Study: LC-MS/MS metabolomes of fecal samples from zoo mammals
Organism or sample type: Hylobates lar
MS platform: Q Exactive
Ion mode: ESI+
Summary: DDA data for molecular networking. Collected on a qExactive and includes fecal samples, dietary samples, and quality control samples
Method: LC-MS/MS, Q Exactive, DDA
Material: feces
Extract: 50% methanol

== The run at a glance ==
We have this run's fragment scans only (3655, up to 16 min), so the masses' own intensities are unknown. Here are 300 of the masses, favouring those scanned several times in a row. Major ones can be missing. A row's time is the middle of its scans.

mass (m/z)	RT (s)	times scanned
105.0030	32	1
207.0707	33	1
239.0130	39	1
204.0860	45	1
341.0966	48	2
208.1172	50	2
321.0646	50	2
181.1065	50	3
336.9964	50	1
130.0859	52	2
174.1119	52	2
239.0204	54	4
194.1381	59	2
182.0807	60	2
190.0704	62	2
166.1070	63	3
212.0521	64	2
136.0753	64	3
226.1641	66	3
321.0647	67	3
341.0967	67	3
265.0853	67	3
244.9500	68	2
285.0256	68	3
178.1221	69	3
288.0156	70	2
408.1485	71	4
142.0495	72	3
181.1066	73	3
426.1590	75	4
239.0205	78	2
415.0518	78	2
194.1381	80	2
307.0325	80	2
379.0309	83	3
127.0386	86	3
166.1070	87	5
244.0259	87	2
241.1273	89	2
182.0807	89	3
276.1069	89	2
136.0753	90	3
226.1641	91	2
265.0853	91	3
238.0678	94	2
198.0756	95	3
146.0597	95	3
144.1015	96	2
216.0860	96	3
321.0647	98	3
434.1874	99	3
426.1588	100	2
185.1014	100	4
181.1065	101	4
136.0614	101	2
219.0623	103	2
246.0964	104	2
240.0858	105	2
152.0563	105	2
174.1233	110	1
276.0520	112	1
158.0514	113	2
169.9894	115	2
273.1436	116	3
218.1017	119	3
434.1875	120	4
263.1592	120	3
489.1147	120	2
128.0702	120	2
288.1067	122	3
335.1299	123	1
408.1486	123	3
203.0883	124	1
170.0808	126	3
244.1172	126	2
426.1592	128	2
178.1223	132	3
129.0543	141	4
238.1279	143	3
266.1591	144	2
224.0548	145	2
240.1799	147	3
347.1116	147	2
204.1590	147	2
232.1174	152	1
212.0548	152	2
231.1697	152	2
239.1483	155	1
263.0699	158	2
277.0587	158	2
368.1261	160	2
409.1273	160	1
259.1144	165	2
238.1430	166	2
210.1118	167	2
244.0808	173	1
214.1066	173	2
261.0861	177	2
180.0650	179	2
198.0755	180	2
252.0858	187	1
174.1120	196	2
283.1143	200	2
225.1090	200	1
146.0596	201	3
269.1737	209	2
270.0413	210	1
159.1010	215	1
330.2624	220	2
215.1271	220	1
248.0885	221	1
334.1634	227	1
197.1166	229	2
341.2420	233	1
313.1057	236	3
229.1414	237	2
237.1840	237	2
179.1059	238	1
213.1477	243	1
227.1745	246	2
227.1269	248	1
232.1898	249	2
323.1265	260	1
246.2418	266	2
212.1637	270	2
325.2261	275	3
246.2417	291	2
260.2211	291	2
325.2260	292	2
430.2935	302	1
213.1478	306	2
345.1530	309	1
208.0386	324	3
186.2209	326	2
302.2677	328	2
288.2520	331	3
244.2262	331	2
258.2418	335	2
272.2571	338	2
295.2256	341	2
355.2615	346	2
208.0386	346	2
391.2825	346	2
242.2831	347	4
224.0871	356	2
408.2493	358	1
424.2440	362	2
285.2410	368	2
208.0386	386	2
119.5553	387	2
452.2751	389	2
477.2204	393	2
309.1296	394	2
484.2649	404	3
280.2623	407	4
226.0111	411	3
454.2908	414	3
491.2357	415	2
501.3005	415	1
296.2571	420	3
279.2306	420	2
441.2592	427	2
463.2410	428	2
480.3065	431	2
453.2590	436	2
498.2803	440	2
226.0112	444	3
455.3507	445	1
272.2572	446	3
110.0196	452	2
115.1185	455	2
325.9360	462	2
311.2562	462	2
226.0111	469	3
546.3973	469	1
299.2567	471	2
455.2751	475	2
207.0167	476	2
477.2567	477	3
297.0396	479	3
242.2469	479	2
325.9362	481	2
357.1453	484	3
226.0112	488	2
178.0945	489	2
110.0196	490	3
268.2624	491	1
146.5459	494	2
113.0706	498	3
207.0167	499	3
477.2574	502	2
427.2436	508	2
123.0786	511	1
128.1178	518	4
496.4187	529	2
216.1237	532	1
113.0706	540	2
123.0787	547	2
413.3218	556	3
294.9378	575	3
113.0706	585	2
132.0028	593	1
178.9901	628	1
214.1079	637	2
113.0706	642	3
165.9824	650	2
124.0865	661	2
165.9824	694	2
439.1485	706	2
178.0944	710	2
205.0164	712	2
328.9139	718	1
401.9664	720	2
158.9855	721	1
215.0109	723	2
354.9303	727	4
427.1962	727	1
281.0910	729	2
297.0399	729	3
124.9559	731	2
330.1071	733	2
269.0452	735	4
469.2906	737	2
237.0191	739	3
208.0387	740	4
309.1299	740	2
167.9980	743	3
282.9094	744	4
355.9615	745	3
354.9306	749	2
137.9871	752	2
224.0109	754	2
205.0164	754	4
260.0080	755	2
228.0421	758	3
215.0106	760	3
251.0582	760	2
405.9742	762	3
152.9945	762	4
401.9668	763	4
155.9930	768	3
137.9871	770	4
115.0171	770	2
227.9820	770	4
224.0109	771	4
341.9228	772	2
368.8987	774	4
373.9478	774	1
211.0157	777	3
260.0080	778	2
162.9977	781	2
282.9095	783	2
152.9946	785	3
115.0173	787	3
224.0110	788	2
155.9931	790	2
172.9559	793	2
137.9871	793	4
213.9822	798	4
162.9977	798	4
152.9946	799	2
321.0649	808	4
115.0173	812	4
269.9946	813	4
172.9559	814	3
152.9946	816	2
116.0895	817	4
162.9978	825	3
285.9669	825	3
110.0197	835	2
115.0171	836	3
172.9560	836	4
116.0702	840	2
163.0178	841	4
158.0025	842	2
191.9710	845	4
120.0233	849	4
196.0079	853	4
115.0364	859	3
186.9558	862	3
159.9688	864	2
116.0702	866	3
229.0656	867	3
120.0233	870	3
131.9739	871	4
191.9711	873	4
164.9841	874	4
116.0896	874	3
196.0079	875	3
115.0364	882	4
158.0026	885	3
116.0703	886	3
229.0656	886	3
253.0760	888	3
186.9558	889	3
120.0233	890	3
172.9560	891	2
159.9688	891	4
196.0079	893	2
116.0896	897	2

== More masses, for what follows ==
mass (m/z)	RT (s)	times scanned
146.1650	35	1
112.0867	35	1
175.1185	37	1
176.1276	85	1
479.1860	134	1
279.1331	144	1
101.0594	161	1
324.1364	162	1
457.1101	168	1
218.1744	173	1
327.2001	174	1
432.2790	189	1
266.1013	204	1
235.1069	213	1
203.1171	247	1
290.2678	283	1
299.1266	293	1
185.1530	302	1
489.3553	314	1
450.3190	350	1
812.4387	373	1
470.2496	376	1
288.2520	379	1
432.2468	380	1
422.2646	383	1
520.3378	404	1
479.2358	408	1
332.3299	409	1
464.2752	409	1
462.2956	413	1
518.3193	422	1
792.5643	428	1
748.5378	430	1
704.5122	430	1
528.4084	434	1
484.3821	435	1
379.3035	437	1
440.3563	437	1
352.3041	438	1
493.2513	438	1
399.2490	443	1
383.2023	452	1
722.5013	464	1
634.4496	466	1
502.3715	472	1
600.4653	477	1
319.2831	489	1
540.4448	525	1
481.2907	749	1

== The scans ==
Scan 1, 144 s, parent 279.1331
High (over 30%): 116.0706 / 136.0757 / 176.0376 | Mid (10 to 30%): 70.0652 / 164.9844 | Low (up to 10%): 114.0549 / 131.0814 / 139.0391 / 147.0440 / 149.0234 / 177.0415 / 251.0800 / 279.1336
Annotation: Likely tyrosyl-proline, NC(Cc1ccc(O)cc1)C(=O)N1CCCC1C(=O)O or a close isomer (C14H18N2O4, [M+H]+).
Assigned peaks: 70.0652 C4H8N+; 116.0706 C5H10NO2+; 131.0814 C5H11N2O2+; 136.0757 C8H10NO+; 139.0391 C7H7O3+; 147.0440 C9H7O2+; 149.0234 C8H5O3+; 279.1336 C14H19N2O4+ precursor

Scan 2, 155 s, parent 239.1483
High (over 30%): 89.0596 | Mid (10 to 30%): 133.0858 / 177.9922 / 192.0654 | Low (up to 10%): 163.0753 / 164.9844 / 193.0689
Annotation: [M+H]+ of C10H22O6; a weak lead is pentaethylene glycol, OCCOCCOCCOCCOCCO or something close to it.
Candidates for C10H22O6 [M+H]+, with the chance of each: pentaethylene glycol, OCCOCCOCCOCCOCCO 44%; none of these 56%
Assigned peaks: 89.0596 C4H9O2+; 133.0858 C6H13O3+

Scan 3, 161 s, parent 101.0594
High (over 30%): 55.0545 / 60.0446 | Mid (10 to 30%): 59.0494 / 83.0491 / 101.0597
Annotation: [M+H]+ of C5H8O2; best candidate, uncertain: 5-valerolactone, O=C1CCCCO1.
Candidates for C5H8O2 [M+H]+, with the chance of each: 5-valerolactone, O=C1CCCCO1 63%; Gamma-Valerolactone, CC1CCC(=O)O1 5%; none of these 32%
Assigned peaks: 55.0545 C4H7+; 59.0494 C3H7O+; 83.0491 C5H7O+; 101.0597 C5H9O2+ precursor

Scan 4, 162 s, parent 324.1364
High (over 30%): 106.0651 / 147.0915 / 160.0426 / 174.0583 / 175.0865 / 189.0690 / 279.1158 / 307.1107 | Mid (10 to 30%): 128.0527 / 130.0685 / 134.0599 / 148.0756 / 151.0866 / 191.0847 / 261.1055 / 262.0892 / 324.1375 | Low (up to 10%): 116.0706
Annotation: [M+H]+ of C15H21N3O3S, probably CC1(C)SC(CNC(=O)C(N)c2ccccc2)NC1C(=O)O. Likely class: Carboxylic acids and derivatives.
Candidates for C15H21N3O3S [M+H]+, with the chance of each: CC1(C)SC(CNC(=O)C(N)c2ccccc2)NC1C(=O)O 71%; none of these 29%
Assigned peaks: 106.0651 C7H8N+ (piece *C(N)c1ccccc1); 116.0706 C5H10NO2+; 128.0527 C6H10NS+; 130.0685 C6H12NS+; 134.0599 C8H8NO+ (piece *C(=O)C(N)c1ccccc1); 147.0915 C9H11N2+; 148.0756 C9H10NO+; 151.0866 C8H11N2O+ (piece *NC(=O)C(N)c1ccccc1); 160.0426 C6H10NO2S+ (piece *C1NC(C(=O)O)C(C)(C)S1); 174.0583 C7H12NO2S+ (piece *CC1NC(C(=O)O)C(C)(C)S1); 175.0865 C10H11N2O+; 189.0690 C7H13N2O2S+ (piece *NCC1NC(C(=O)O)C(C)(C)S1); 191.0847 C7H15N2O2S+ (piece *NCC1NC(C(=O)O)C(C)(C)S1); 261.1055 C14H17N2OS+; 262.0892 C14H16NO2S+; 279.1158 C14H19N2O2S+; 307.1107 C15H19N2O3S+; 324.1375 C15H22N3O3S+ precursor

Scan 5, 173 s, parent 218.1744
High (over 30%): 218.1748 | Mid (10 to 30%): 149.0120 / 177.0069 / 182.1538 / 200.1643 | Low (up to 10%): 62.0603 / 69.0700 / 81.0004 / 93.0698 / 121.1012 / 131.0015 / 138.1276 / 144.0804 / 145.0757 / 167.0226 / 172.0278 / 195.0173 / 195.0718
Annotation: [M+H]+ of C11H23NO3; best candidate, uncertain: 9-(2-hydroxyethylamino)nonanoic acid, O=C(O)CCCCCCCCNCCO.

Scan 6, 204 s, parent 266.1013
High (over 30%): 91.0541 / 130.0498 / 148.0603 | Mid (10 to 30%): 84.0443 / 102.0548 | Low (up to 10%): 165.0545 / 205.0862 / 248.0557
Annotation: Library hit: N-Phenylacetylglutamic acid; C13H15NO5; [M+H]+; OC(=O)CCC(NC(=O)Cc1ccccc1)C(=O)O.
Assigned peaks: 84.0443 C4H6NO+; 91.0541 C7H7+ benzyl/tropylium; 102.0548 C4H8NO2+; 130.0498 C5H8NO3+; 148.0603 C5H10NO4+ (piece *NC(CCC(=O)O)C(=O)O)

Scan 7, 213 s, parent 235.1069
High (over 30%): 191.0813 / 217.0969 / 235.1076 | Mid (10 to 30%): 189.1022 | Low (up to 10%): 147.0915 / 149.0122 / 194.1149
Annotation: [M+H]+ of C12H14N2O3; best candidate, uncertain: 4-(2-hydroxyethyl)-6,7-dimethyl-1H-quinoxaline-2,3-dione, Cc1cc2[nH]c(=O)c(=O)n(CCO)c2cc1C.
Candidates for C12H14N2O3 [M+H]+, with the chance of each: 4-(2-hydroxyethyl)-6,7-dimethyl-1H-quinoxaline-2,3-dione, Cc1cc2[nH]c(=O)c(=O)n(CCO)c2cc1C 55%; none of these 45%
Assigned peaks: 147.0915 C9H11N2+; 189.1022 C11H13N2O+; 191.0813 C10H11N2O2+; 217.0969 C12H13N2O2+; 235.1076 C12H15N2O3+ precursor

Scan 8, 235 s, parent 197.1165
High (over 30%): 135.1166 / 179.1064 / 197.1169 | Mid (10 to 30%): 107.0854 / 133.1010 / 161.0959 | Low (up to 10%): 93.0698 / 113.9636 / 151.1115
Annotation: Neutral formula C11H16O3 ([M+H]+); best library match Loliolide, SMILES CC1(C)CC(O)CC2(C)OC(=O)C=C12.
Assigned peaks: 93.0698 C7H9+; 107.0854 C8H11+; 133.1010 C10H13+; 135.1166 C10H15+; 151.1115 C10H15O+; 161.0959 C11H13O+; 179.1064 C11H15O2+; 197.1169 C11H17O3+ precursor

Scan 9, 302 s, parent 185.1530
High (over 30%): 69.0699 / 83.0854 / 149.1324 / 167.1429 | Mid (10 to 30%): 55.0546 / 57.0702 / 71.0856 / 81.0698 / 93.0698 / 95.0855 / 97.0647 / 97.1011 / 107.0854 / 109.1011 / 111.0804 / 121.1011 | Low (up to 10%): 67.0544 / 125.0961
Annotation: Likely delta-Undecalactone, CCCCCCC1CCCC(=O)O1 or a close isomer (C11H20O2, [M+H]+). Likely class: Lactones.
Candidates, with the chance of each: delta-Undecalactone, CCCCCCC1CCCC(=O)O1 as [M+H]+ 23%; 3S-hydroxy-undecanoic acid, CCCCCCCCC(O)CC(=O)O as [M+H-H2O]+ 5%; gamma-Undecalactone, CCCCCCCC1CCC(=O)O1 as [M+H]+ 5%; CCCCCCC1(C)CCC(=O)O1 as [M+H]+ 4%; none of these 63%
Assigned peaks: 55.0546 C4H7+; 57.0702 C4H9+; 67.0544 C5H7+; 69.0699 C5H9+; 71.0856 C5H11+; 81.0698 C6H9+; 83.0854 C6H11+; 93.0698 C7H9+; 95.0855 C7H11+; 97.0647 C6H9O+; 97.1011 C7H13+; 107.0854 C8H11+; 109.1011 C8H13+; 111.0804 C7H11O+; 121.1011 C9H13+; 125.0961 C8H13O+; 149.1324 C11H17+; 167.1429 C11H19O+

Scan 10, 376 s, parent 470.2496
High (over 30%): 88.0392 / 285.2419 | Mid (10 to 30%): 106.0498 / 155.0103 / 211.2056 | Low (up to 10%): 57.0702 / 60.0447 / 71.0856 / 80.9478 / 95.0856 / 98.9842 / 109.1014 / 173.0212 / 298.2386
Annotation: Tentatively the lipid LPS 14:0 (C20H40NO9P, [M+H]+).
Assigned peaks: 57.0702 C4H9+; 60.0447 C2H6NO+; 71.0856 C5H11+; 88.0392 C3H6NO2+; 95.0856 C7H11+; 106.0498 C3H8NO3+; 155.0103 C3H8O5P+; 173.0212 C3H10O6P+; 211.2056 C14H27O+; 285.2419 C17H33O3+

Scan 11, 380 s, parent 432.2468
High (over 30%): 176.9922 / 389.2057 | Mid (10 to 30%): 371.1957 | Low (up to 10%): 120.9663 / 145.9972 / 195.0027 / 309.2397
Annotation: Likely the lipid LPE O-14:1 (C19H40NO6P, [M+Na]+).
Assigned peaks: 145.9972 C2H6NNaO3P+; 176.9922 C3H7NaO5P+; 195.0027 C3H9NaO6P+; 309.2397 C17H34NaO3+; 371.1957 C17H33NaO5P+; 389.2057 C17H35NaO6P+

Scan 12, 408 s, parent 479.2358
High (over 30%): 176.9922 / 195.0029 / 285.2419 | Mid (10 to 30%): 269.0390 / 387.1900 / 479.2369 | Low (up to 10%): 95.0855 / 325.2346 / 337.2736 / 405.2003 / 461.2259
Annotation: [M+Na]+ of LPG 14:0, C20H41O9P.
Assigned peaks: 95.0855 C7H11+; 176.9922 C3H7NaO5P+; 195.0029 C3H9NaO6P+; 269.0390 C6H15NaO8P+; 285.2419 C17H33O3+; 387.1900 C17H33NaO6P+; 405.2003 C17H35NaO7P+; 461.2259 C20H39NaO8P+; 479.2369 C20H41NaO9P+ precursor

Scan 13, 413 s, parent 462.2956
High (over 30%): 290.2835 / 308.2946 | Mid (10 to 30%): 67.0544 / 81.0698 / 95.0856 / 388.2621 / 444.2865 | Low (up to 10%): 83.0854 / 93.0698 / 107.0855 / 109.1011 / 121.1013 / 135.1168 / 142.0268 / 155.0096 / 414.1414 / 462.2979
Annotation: Likely the lipid LPE O-18:3 (C23H44NO6P, [M+H]+).
Assigned peaks: 67.0544 C5H7+; 81.0698 C6H9+; 95.0856 C7H11+; 109.1011 C8H13+; 121.1013 C9H13+; 135.1168 C10H15+; 155.0096 C3H8O5P+; 290.2835 C20H36N+; 308.2946 C20H38NO+; 388.2621 C20H39NO4P+; 444.2865 C23H43NO5P+; 462.2979 C23H45NO6P+ precursor

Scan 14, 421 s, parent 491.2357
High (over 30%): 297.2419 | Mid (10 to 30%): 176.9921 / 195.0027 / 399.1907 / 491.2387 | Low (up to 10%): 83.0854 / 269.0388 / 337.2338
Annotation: Tentatively the lipid LPG 15:1 (C21H41O9P, [M+Na]+).
Assigned peaks: 176.9921 C3H7NaO5P+; 195.0027 C3H9NaO6P+; 269.0388 C6H15NaO8P+; 297.2419 C18H33O3+; 399.1907 C18H33NaO6P+; 491.2387 C21H41NaO9P+ precursor

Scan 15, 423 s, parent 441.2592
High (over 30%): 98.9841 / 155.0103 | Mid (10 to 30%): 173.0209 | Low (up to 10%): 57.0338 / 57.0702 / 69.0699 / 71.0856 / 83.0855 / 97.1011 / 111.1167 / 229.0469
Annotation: Tentatively the lipid LPG O-14:1 (C20H41O8P, [M+H]+).
Assigned peaks: 57.0338 C3H5O+; 57.0702 C4H9+; 69.0699 C5H9+; 83.0855 C6H11+; 97.1011 C7H13+; 98.9841 H4O4P+; 155.0103 C3H8O5P+; 173.0209 C3H10O6P+; 229.0469 C6H14O7P+

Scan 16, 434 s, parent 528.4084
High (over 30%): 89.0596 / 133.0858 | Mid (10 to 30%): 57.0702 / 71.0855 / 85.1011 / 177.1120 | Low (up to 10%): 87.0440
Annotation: Likely CCCCCCCCCCOCCOCCOCCOCCOCCOCCOCCOCCO or a close isomer (C26H54O9, [M+NH4]+).
Assigned peaks: 57.0702 C4H9+; 71.0855 C5H11+; 85.1011 C6H13+; 89.0596 C4H9O2+; 133.0858 C6H13O3+; 177.1120 C8H17O4+

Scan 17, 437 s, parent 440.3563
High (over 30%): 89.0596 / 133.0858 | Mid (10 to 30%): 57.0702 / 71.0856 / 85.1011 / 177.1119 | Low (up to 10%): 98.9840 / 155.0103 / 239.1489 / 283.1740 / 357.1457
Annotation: [M+NH4]+ of C22H46O7; a weak lead is CCCCCCCCCCOCCOCCOCCOCCOCCOCCO or something close to it.
Assigned peaks: 57.0702 C4H9+; 71.0856 C5H11+; 85.1011 C6H13+; 89.0596 C4H9O2+; 133.0858 C6H13O3+; 177.1119 C8H17O4+; 283.1740 C12H27O7+

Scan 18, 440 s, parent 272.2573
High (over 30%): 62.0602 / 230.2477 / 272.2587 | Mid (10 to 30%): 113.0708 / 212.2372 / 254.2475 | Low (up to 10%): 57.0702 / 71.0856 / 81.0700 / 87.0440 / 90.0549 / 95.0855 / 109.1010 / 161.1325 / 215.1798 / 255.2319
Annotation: Fragments are those of a N-acylethanolamine. Mass fits NAE 14:0, C16H33NO2, as [M+H]+.
Assigned peaks: 57.0702 C4H9+; 62.0602 C2H8NO+; 71.0856 C5H11+; 81.0700 C6H9+; 87.0440 C4H7O2+; 90.0549 C3H8NO2+; 95.0855 C7H11+; 109.1010 C8H13+; 212.2372 C14H30N+; 230.2477 C14H32NO+; 254.2475 C16H32NO+; 255.2319 C16H31O2+; 272.2587 C16H34NO2+ precursor

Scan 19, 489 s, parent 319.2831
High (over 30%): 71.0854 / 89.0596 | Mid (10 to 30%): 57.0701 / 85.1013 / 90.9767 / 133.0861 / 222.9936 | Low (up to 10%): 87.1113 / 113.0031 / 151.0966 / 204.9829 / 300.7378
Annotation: Tentative: Triethylene Glycol Monododecyl Ether (C18H38O4, [M+H]+), C(CCCCCCCCC)CCOCCOCCOCCO, or a close isomer. Chain isomers are possible.
Assigned peaks: 57.0701 C4H9+; 71.0854 C5H11+; 85.1013 C6H13+; 151.0966 C6H15O4+

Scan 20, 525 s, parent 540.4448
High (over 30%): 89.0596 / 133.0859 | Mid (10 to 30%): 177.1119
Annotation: [M+NH4]+ of C28H58O8; a weak lead is CCCCCCCCCCCCCCOCCOCCOCCOCCOCCOCCOCCO or something close to it.

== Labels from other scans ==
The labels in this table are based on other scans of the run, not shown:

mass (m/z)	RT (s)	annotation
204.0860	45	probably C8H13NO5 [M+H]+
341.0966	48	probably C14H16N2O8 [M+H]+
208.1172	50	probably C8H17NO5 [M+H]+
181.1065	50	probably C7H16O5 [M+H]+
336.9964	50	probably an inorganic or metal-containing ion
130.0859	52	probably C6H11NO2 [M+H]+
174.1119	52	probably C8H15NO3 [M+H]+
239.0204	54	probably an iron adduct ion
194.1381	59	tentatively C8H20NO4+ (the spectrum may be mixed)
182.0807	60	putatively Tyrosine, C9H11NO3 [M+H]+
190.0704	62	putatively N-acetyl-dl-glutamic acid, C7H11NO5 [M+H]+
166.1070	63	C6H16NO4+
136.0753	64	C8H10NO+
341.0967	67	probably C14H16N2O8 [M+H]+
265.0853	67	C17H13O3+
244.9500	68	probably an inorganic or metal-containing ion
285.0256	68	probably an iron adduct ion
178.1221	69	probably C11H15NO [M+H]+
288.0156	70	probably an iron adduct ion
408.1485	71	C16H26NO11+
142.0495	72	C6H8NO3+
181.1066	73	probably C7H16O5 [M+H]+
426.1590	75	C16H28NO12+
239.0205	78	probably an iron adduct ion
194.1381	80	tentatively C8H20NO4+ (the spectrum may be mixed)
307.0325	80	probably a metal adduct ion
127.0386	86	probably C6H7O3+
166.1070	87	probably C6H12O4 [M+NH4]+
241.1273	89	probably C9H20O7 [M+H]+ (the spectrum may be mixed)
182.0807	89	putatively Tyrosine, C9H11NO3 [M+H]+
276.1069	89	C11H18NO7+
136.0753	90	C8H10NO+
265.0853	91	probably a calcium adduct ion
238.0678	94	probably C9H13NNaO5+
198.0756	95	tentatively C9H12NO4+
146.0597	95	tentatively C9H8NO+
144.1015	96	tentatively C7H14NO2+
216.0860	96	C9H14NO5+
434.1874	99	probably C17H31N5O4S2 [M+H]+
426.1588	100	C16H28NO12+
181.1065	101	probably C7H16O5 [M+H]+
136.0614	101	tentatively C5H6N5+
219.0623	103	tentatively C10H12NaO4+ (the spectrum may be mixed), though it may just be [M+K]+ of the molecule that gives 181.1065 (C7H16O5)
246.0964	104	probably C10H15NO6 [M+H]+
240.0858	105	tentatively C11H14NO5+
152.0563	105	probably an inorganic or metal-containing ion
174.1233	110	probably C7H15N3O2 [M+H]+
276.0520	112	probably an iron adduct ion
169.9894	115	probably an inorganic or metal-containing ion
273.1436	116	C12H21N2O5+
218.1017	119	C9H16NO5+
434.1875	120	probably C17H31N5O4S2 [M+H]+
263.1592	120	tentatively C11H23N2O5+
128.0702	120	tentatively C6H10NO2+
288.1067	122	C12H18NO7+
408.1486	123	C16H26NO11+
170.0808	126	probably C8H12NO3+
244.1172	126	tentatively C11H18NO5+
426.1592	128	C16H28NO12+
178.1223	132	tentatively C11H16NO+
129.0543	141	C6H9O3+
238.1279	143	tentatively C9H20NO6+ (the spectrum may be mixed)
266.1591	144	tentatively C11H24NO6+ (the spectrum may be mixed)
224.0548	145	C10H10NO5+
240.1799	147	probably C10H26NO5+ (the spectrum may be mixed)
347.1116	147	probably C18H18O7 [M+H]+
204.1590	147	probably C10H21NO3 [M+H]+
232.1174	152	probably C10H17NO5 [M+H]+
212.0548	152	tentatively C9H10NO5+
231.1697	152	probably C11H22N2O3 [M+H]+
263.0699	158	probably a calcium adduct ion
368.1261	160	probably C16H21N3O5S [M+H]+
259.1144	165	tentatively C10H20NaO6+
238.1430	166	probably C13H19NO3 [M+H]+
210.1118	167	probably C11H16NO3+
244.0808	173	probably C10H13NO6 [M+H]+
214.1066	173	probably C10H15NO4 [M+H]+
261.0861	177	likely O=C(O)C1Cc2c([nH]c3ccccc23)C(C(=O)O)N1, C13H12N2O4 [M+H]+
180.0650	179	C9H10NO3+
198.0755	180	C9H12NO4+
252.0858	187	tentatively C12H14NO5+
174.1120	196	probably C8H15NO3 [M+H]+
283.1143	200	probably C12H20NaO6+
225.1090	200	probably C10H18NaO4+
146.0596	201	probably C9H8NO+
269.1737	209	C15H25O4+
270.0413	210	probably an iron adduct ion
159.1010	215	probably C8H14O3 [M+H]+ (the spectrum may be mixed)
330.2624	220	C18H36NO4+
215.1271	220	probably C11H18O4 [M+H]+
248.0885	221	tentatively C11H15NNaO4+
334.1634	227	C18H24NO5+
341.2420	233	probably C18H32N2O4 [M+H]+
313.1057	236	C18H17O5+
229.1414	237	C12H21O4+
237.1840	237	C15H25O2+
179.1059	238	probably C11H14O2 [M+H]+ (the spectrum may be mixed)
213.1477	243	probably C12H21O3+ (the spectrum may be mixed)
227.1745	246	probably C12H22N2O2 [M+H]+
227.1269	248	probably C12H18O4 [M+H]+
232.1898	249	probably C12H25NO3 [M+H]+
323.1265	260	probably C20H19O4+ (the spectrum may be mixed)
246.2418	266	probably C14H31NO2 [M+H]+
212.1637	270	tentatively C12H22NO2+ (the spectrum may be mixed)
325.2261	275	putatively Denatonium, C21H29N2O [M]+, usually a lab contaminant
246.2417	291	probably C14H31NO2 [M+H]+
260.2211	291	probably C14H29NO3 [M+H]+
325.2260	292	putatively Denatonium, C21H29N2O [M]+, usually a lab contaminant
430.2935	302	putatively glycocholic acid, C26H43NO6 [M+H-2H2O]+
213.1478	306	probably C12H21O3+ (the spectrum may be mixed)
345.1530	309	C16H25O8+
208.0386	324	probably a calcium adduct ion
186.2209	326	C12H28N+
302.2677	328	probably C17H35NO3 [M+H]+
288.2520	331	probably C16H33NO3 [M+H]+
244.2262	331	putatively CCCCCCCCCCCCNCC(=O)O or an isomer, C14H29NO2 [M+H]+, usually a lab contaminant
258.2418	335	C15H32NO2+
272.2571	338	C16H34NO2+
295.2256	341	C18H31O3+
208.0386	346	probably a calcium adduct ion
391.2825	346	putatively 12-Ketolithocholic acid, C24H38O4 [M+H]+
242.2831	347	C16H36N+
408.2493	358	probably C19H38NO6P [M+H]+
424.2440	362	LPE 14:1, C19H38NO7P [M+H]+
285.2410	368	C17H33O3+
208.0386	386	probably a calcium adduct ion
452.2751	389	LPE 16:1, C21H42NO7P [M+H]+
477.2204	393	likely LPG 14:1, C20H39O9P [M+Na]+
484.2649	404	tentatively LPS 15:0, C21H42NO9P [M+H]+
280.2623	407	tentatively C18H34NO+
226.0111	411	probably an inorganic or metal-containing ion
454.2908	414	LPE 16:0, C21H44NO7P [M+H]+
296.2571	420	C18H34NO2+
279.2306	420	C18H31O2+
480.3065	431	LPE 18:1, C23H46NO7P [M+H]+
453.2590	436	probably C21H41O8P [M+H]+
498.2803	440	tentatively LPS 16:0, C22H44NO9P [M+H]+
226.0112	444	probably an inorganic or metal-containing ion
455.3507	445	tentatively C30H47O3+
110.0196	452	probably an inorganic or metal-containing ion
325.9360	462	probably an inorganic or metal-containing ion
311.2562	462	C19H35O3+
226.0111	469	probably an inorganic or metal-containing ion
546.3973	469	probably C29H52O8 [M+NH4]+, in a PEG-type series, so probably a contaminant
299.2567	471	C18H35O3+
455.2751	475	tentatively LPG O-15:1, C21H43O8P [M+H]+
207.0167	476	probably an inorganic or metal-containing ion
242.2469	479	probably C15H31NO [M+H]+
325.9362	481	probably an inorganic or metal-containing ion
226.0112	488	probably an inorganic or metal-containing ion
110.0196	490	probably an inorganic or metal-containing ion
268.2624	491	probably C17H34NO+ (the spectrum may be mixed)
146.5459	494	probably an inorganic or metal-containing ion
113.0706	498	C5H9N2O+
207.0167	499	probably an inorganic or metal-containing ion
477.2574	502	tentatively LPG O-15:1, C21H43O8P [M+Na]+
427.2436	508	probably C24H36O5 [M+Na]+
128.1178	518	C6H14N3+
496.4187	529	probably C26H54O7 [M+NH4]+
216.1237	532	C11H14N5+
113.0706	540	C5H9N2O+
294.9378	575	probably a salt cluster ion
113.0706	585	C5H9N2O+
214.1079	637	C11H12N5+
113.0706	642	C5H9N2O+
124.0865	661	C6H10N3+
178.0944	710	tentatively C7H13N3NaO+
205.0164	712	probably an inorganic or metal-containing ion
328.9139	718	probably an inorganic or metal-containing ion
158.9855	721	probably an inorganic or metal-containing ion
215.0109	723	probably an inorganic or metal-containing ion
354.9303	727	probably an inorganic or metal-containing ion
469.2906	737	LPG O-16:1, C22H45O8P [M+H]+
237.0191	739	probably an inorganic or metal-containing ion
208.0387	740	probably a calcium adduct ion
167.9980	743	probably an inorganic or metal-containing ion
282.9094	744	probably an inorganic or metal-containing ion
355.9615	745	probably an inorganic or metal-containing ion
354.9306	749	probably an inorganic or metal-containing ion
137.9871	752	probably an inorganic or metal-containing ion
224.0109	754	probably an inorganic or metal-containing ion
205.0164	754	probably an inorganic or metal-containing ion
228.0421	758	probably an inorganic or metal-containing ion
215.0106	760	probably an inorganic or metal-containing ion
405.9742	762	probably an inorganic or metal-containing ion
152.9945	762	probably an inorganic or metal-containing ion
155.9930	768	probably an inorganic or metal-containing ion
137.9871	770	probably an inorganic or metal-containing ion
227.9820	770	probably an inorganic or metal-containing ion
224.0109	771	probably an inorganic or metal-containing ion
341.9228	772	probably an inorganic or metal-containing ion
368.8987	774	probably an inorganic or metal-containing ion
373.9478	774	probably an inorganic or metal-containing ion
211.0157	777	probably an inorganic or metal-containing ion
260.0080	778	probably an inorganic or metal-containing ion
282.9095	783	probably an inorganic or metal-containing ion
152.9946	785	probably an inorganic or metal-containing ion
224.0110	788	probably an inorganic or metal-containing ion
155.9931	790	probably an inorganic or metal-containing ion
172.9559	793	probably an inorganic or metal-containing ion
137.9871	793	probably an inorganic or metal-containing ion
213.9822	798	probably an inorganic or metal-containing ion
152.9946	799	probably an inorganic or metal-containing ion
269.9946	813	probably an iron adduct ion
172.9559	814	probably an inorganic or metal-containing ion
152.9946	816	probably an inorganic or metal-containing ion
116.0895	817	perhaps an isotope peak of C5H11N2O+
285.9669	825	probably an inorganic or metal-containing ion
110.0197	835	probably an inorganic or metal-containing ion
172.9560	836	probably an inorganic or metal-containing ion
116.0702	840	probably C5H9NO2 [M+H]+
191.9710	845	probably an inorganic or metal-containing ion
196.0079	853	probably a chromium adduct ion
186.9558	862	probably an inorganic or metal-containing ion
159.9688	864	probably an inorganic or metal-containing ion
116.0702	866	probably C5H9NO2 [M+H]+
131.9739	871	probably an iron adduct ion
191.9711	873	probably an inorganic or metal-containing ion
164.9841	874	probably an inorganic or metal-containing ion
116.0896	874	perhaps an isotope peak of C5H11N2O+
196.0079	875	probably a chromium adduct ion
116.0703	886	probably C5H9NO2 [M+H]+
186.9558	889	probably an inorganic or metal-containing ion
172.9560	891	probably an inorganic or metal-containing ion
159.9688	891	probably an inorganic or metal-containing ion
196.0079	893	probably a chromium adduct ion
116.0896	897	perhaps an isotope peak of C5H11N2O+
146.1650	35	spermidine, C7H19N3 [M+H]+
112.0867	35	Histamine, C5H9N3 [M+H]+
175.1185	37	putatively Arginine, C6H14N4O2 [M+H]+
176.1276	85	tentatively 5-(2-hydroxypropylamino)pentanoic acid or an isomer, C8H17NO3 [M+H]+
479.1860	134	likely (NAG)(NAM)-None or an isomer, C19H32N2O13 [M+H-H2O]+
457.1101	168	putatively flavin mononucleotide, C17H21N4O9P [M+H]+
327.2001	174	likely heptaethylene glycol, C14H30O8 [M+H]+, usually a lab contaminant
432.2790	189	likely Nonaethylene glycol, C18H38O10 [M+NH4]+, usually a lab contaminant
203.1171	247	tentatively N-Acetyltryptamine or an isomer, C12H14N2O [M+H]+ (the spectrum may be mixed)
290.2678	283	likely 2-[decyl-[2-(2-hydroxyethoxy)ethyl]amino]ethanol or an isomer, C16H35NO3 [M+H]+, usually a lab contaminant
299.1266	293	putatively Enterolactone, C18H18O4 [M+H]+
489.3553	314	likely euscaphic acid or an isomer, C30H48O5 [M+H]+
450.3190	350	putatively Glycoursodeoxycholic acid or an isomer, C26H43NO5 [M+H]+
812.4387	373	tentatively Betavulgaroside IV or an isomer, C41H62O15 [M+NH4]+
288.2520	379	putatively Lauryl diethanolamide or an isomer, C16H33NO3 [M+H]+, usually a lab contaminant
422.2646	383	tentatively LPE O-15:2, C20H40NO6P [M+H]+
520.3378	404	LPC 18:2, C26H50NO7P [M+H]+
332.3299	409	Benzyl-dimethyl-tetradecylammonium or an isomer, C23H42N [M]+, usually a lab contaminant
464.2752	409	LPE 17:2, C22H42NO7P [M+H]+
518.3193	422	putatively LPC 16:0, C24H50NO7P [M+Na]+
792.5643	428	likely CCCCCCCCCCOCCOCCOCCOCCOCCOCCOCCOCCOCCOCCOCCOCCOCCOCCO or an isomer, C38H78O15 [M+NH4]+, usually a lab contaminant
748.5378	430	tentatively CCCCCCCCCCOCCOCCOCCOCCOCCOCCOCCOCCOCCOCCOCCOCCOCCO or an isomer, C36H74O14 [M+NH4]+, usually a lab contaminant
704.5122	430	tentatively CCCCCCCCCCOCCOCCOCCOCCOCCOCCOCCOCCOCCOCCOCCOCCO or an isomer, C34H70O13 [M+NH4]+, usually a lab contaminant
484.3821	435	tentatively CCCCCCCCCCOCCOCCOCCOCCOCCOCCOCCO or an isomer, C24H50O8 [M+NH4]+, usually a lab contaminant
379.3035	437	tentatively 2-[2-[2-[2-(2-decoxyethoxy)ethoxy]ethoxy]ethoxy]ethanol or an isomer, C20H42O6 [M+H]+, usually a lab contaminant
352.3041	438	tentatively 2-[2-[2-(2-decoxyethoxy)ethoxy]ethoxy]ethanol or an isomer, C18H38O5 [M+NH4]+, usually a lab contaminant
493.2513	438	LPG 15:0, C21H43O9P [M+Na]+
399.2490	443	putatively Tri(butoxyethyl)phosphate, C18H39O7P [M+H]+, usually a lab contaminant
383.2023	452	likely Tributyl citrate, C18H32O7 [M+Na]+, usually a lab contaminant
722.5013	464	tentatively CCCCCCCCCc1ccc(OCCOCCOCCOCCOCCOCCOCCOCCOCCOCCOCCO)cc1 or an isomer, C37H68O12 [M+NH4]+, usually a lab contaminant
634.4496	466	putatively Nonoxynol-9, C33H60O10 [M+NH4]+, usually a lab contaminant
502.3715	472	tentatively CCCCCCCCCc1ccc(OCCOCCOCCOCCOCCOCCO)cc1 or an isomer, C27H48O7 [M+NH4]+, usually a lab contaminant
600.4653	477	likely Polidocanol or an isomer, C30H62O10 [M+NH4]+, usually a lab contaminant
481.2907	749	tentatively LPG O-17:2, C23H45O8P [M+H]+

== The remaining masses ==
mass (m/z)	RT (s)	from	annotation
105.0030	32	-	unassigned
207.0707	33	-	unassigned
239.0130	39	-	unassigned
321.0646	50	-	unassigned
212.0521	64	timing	probably [M+Na]+ of the molecule that gives 190.0704 (putatively N-acetyl-dl-glutamic acid)
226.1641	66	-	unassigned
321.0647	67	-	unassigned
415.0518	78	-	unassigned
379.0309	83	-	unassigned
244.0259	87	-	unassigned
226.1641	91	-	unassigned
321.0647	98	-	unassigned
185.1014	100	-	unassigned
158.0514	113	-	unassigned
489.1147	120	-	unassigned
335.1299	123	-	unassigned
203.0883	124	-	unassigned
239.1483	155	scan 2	tentatively pentaethylene glycol or an isomer, C10H22O6 [M+H]+, usually a lab contaminant
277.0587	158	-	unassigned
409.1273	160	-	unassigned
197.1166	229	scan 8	putatively Loliolide, C11H16O3 [M+H]+
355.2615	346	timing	probably [M+H-2H2O]+ of the molecule that gives 391.2825 (putatively 12-Ketolithocholic acid)
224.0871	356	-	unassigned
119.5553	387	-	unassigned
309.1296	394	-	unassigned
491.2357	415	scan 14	tentatively LPG 15:1, C21H41O9P [M+Na]+
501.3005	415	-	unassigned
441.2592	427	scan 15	tentatively LPG O-14:1, C20H41O8P [M+H]+
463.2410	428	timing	probably [M+Na]+ of the molecule that gives 441.2592 (tentatively LPG O-14:1)
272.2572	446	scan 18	NAE 14:0, C16H33NO2 [M+H]+
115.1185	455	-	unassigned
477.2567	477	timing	probably [M+Na]+ of the molecule that gives 455.2751 (tentatively LPG O-15:1)
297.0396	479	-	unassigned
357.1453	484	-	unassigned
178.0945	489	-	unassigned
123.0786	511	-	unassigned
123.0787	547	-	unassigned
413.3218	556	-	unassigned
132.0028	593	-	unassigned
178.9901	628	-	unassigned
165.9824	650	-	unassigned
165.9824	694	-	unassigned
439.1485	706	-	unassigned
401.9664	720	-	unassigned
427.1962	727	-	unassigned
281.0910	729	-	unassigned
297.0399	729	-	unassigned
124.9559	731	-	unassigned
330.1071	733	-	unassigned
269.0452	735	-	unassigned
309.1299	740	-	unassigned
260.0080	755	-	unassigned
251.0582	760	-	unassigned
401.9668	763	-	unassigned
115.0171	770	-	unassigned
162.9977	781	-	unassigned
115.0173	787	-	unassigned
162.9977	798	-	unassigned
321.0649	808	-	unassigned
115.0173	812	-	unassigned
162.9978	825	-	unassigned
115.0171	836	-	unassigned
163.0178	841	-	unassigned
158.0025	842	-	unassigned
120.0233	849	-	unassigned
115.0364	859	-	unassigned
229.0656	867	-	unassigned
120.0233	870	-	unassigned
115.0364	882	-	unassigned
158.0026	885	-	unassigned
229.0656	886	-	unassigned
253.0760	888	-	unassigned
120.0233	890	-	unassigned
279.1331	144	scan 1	likely tyrosyl-proline or an isomer, C14H18N2O4 [M+H]+
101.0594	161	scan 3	tentatively 5-valerolactone, C5H8O2 [M+H]+
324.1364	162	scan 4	likely CC1(C)SC(CNC(=O)C(N)c2ccccc2)NC1C(=O)O, C15H21N3O3S [M+H]+
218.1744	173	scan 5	tentatively 9-(2-hydroxyethylamino)nonanoic acid, C11H23NO3 [M+H]+
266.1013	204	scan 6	putatively N-Phenylacetylglutamic acid, C13H15NO5 [M+H]+
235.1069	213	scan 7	tentatively 4-(2-hydroxyethyl)-6,7-dimethyl-1H-quinoxaline-2,3-dione, C12H14N2O3 [M+H]+
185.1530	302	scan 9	likely delta-Undecalactone or an isomer, C11H20O2 [M+H]+
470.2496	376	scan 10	tentatively LPS 14:0, C20H40NO9P [M+H]+
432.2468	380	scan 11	likely LPE O-14:1, C19H40NO6P [M+Na]+
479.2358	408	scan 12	LPG 14:0, C20H41O9P [M+Na]+
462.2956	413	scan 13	likely LPE O-18:3, C23H44NO6P [M+H]+
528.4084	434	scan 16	likely CCCCCCCCCCOCCOCCOCCOCCOCCOCCOCCOCCO or an isomer, C26H54O9 [M+NH4]+, usually a lab contaminant
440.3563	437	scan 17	tentatively CCCCCCCCCCOCCOCCOCCOCCOCCOCCO or an isomer, C22H46O7 [M+NH4]+, usually a lab contaminant
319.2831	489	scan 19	tentatively Triethylene Glycol Monododecyl Ether or an isomer, C18H38O4 [M+H]+, usually a lab contaminant
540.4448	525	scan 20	tentatively CCCCCCCCCCCCCCOCCOCCOCCOCCOCCOCCOCCO or an isomer, C28H58O8 [M+NH4]+, usually a lab contaminant

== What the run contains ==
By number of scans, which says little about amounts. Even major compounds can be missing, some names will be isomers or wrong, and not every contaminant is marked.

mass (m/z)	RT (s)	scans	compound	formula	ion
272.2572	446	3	NAE 14:0	C16H33NO2	[M+H]+
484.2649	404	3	tentatively LPS 15:0	C21H42NO9P	[M+H]+
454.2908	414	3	LPE 16:0	C21H44NO7P	[M+H]+
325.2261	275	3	putatively Denatonium, usually a lab contaminant	C21H29N2O	[M]+
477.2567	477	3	tentatively LPG O-15:1	C21H43O8P	probably [M+Na]+
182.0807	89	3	putatively Tyrosine	C9H11NO3	[M+H]+
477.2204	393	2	likely LPG 14:1	C20H39O9P	[M+Na]+
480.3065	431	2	LPE 18:1	C23H46NO7P	[M+H]+
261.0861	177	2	likely O=C(O)C1Cc2c([nH]c3ccccc23)C(C(=O)O)N1	C13H12N2O4	[M+H]+
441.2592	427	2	tentatively LPG O-14:1	C20H41O8P	[M+H]+
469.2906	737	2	LPG O-16:1	C22H45O8P	[M+H]+
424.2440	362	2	LPE 14:1	C19H38NO7P	[M+H]+
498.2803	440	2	tentatively LPS 16:0	C22H44NO9P	[M+H]+
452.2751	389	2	LPE 16:1	C21H42NO7P	[M+H]+
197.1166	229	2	putatively Loliolide	C11H16O3	[M+H]+
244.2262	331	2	putatively CCCCCCCCCCCCNCC(=O)O or an isomer, usually a lab contaminant	C14H29NO2	[M+H]+
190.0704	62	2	putatively N-acetyl-dl-glutamic acid	C7H11NO5	[M+H]+
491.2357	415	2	tentatively LPG 15:1	C21H41O9P	[M+Na]+
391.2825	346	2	putatively 12-Ketolithocholic acid	C24H38O4	[M+H]+
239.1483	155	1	tentatively pentaethylene glycol or an isomer, usually a lab contaminant	C10H22O6	[M+H]+
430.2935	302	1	putatively glycocholic acid	C26H43NO6	[M+H-2H2O]+
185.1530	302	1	likely delta-Undecalactone or an isomer	C11H20O2	[M+H]+
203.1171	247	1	tentatively N-Acetyltryptamine or an isomer (the spectrum may be mixed)	C12H14N2O	[M+H]+
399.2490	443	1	putatively Tri(butoxyethyl)phosphate, usually a lab contaminant	C18H39O7P	[M+H]+
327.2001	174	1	likely heptaethylene glycol, usually a lab contaminant	C14H30O8	[M+H]+
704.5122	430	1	tentatively CCCCCCCCCCOCCOCCOCCOCCOCCOCCOCCOCCOCCOCCOCCOCCO or an isomer, usually a lab contaminant	C34H70O13	[M+NH4]+
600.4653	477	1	likely Polidocanol or an isomer, usually a lab contaminant	C30H62O10	[M+NH4]+
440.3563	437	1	tentatively CCCCCCCCCCOCCOCCOCCOCCOCCOCCO or an isomer, usually a lab contaminant	C22H46O7	[M+NH4]+
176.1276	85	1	tentatively 5-(2-hydroxypropylamino)pentanoic acid or an isomer	C8H17NO3	[M+H]+
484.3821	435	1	tentatively CCCCCCCCCCOCCOCCOCCOCCOCCOCCOCCO or an isomer, usually a lab contaminant	C24H50O8	[M+NH4]+
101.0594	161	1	tentatively 5-valerolactone	C5H8O2	[M+H]+
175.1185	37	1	putatively Arginine	C6H14N4O2	[M+H]+
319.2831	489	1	tentatively Triethylene Glycol Monododecyl Ether or an isomer, usually a lab contaminant	C18H38O4	[M+H]+
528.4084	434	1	likely CCCCCCCCCCOCCOCCOCCOCCOCCOCCOCCOCCO or an isomer, usually a lab contaminant	C26H54O9	[M+NH4]+
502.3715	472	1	tentatively CCCCCCCCCc1ccc(OCCOCCOCCOCCOCCOCCO)cc1 or an isomer, usually a lab contaminant	C27H48O7	[M+NH4]+
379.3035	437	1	tentatively 2-[2-[2-[2-(2-decoxyethoxy)ethoxy]ethoxy]ethoxy]ethanol or an isomer, usually a lab contaminant	C20H42O6	[M+H]+
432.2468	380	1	likely LPE O-14:1	C19H40NO6P	[M+Na]+
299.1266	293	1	putatively Enterolactone	C18H18O4	[M+H]+
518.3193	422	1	putatively LPC 16:0	C24H50NO7P	[M+Na]+
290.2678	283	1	likely 2-[decyl-[2-(2-hydroxyethoxy)ethyl]amino]ethanol or an isomer, usually a lab contaminant	C16H35NO3	[M+H]+
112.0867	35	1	Histamine	C5H9N3	[M+H]+
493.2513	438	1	LPG 15:0	C21H43O9P	[M+Na]+
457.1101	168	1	putatively flavin mononucleotide	C17H21N4O9P	[M+H]+
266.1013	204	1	putatively N-Phenylacetylglutamic acid	C13H15NO5	[M+H]+
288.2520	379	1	putatively Lauryl diethanolamide or an isomer, usually a lab contaminant	C16H33NO3	[M+H]+
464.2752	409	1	LPE 17:2	C22H42NO7P	[M+H]+
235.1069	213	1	tentatively 4-(2-hydroxyethyl)-6,7-dimethyl-1H-quinoxaline-2,3-dione	C12H14N2O3	[M+H]+
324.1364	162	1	likely CC1(C)SC(CNC(=O)C(N)c2ccccc2)NC1C(=O)O	C15H21N3O3S	[M+H]+
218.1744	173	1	tentatively 9-(2-hydroxyethylamino)nonanoic acid	C11H23NO3	[M+H]+
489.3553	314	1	likely euscaphic acid or an isomer	C30H48O5	[M+H]+
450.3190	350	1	putatively Glycoursodeoxycholic acid or an isomer	C26H43NO5	[M+H]+
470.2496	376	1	tentatively LPS 14:0	C20H40NO9P	[M+H]+
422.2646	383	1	tentatively LPE O-15:2	C20H40NO6P	[M+H]+
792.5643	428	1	likely CCCCCCCCCCOCCOCCOCCOCCOCCOCCOCCOCCOCCOCCOCCOCCOCCOCCO or an isomer, usually a lab contaminant	C38H78O15	[M+NH4]+
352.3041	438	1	tentatively 2-[2-[2-(2-decoxyethoxy)ethoxy]ethoxy]ethanol or an isomer, usually a lab contaminant	C18H38O5	[M+NH4]+
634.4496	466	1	putatively Nonoxynol-9, usually a lab contaminant	C33H60O10	[M+NH4]+
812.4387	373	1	tentatively Betavulgaroside IV or an isomer	C41H62O15	[M+NH4]+
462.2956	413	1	likely LPE O-18:3	C23H44NO6P	[M+H]+
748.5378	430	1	tentatively CCCCCCCCCCOCCOCCOCCOCCOCCOCCOCCOCCOCCOCCOCCOCCOCCO or an isomer, usually a lab contaminant	C36H74O14	[M+NH4]+
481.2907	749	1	tentatively LPG O-17:2	C23H45O8P	[M+H]+
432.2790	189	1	likely Nonaethylene glycol, usually a lab contaminant	C18H38O10	[M+NH4]+
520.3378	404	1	LPC 18:2	C26H50NO7P	[M+H]+
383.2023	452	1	likely Tributyl citrate, usually a lab contaminant	C18H32O7	[M+Na]+
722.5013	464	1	tentatively CCCCCCCCCc1ccc(OCCOCCOCCOCCOCCOCCOCCOCCOCCOCCOCCO)cc1 or an isomer, usually a lab contaminant	C37H68O12	[M+NH4]+
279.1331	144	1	likely tyrosyl-proline or an isomer	C14H18N2O4	[M+H]+
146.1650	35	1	spermidine	C7H19N3	[M+H]+
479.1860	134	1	likely (NAG)(NAM)-None or an isomer	C19H32N2O13	[M+H-H2O]+
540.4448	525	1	tentatively CCCCCCCCCCCCCCOCCOCCOCCOCCOCCOCCOCCO or an isomer, usually a lab contaminant	C28H58O8	[M+NH4]+
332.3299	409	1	Benzyl-dimethyl-tetradecylammonium or an isomer, usually a lab contaminant	C23H42N	[M]+
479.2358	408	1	LPG 14:0	C20H41O9P	[M+Na]+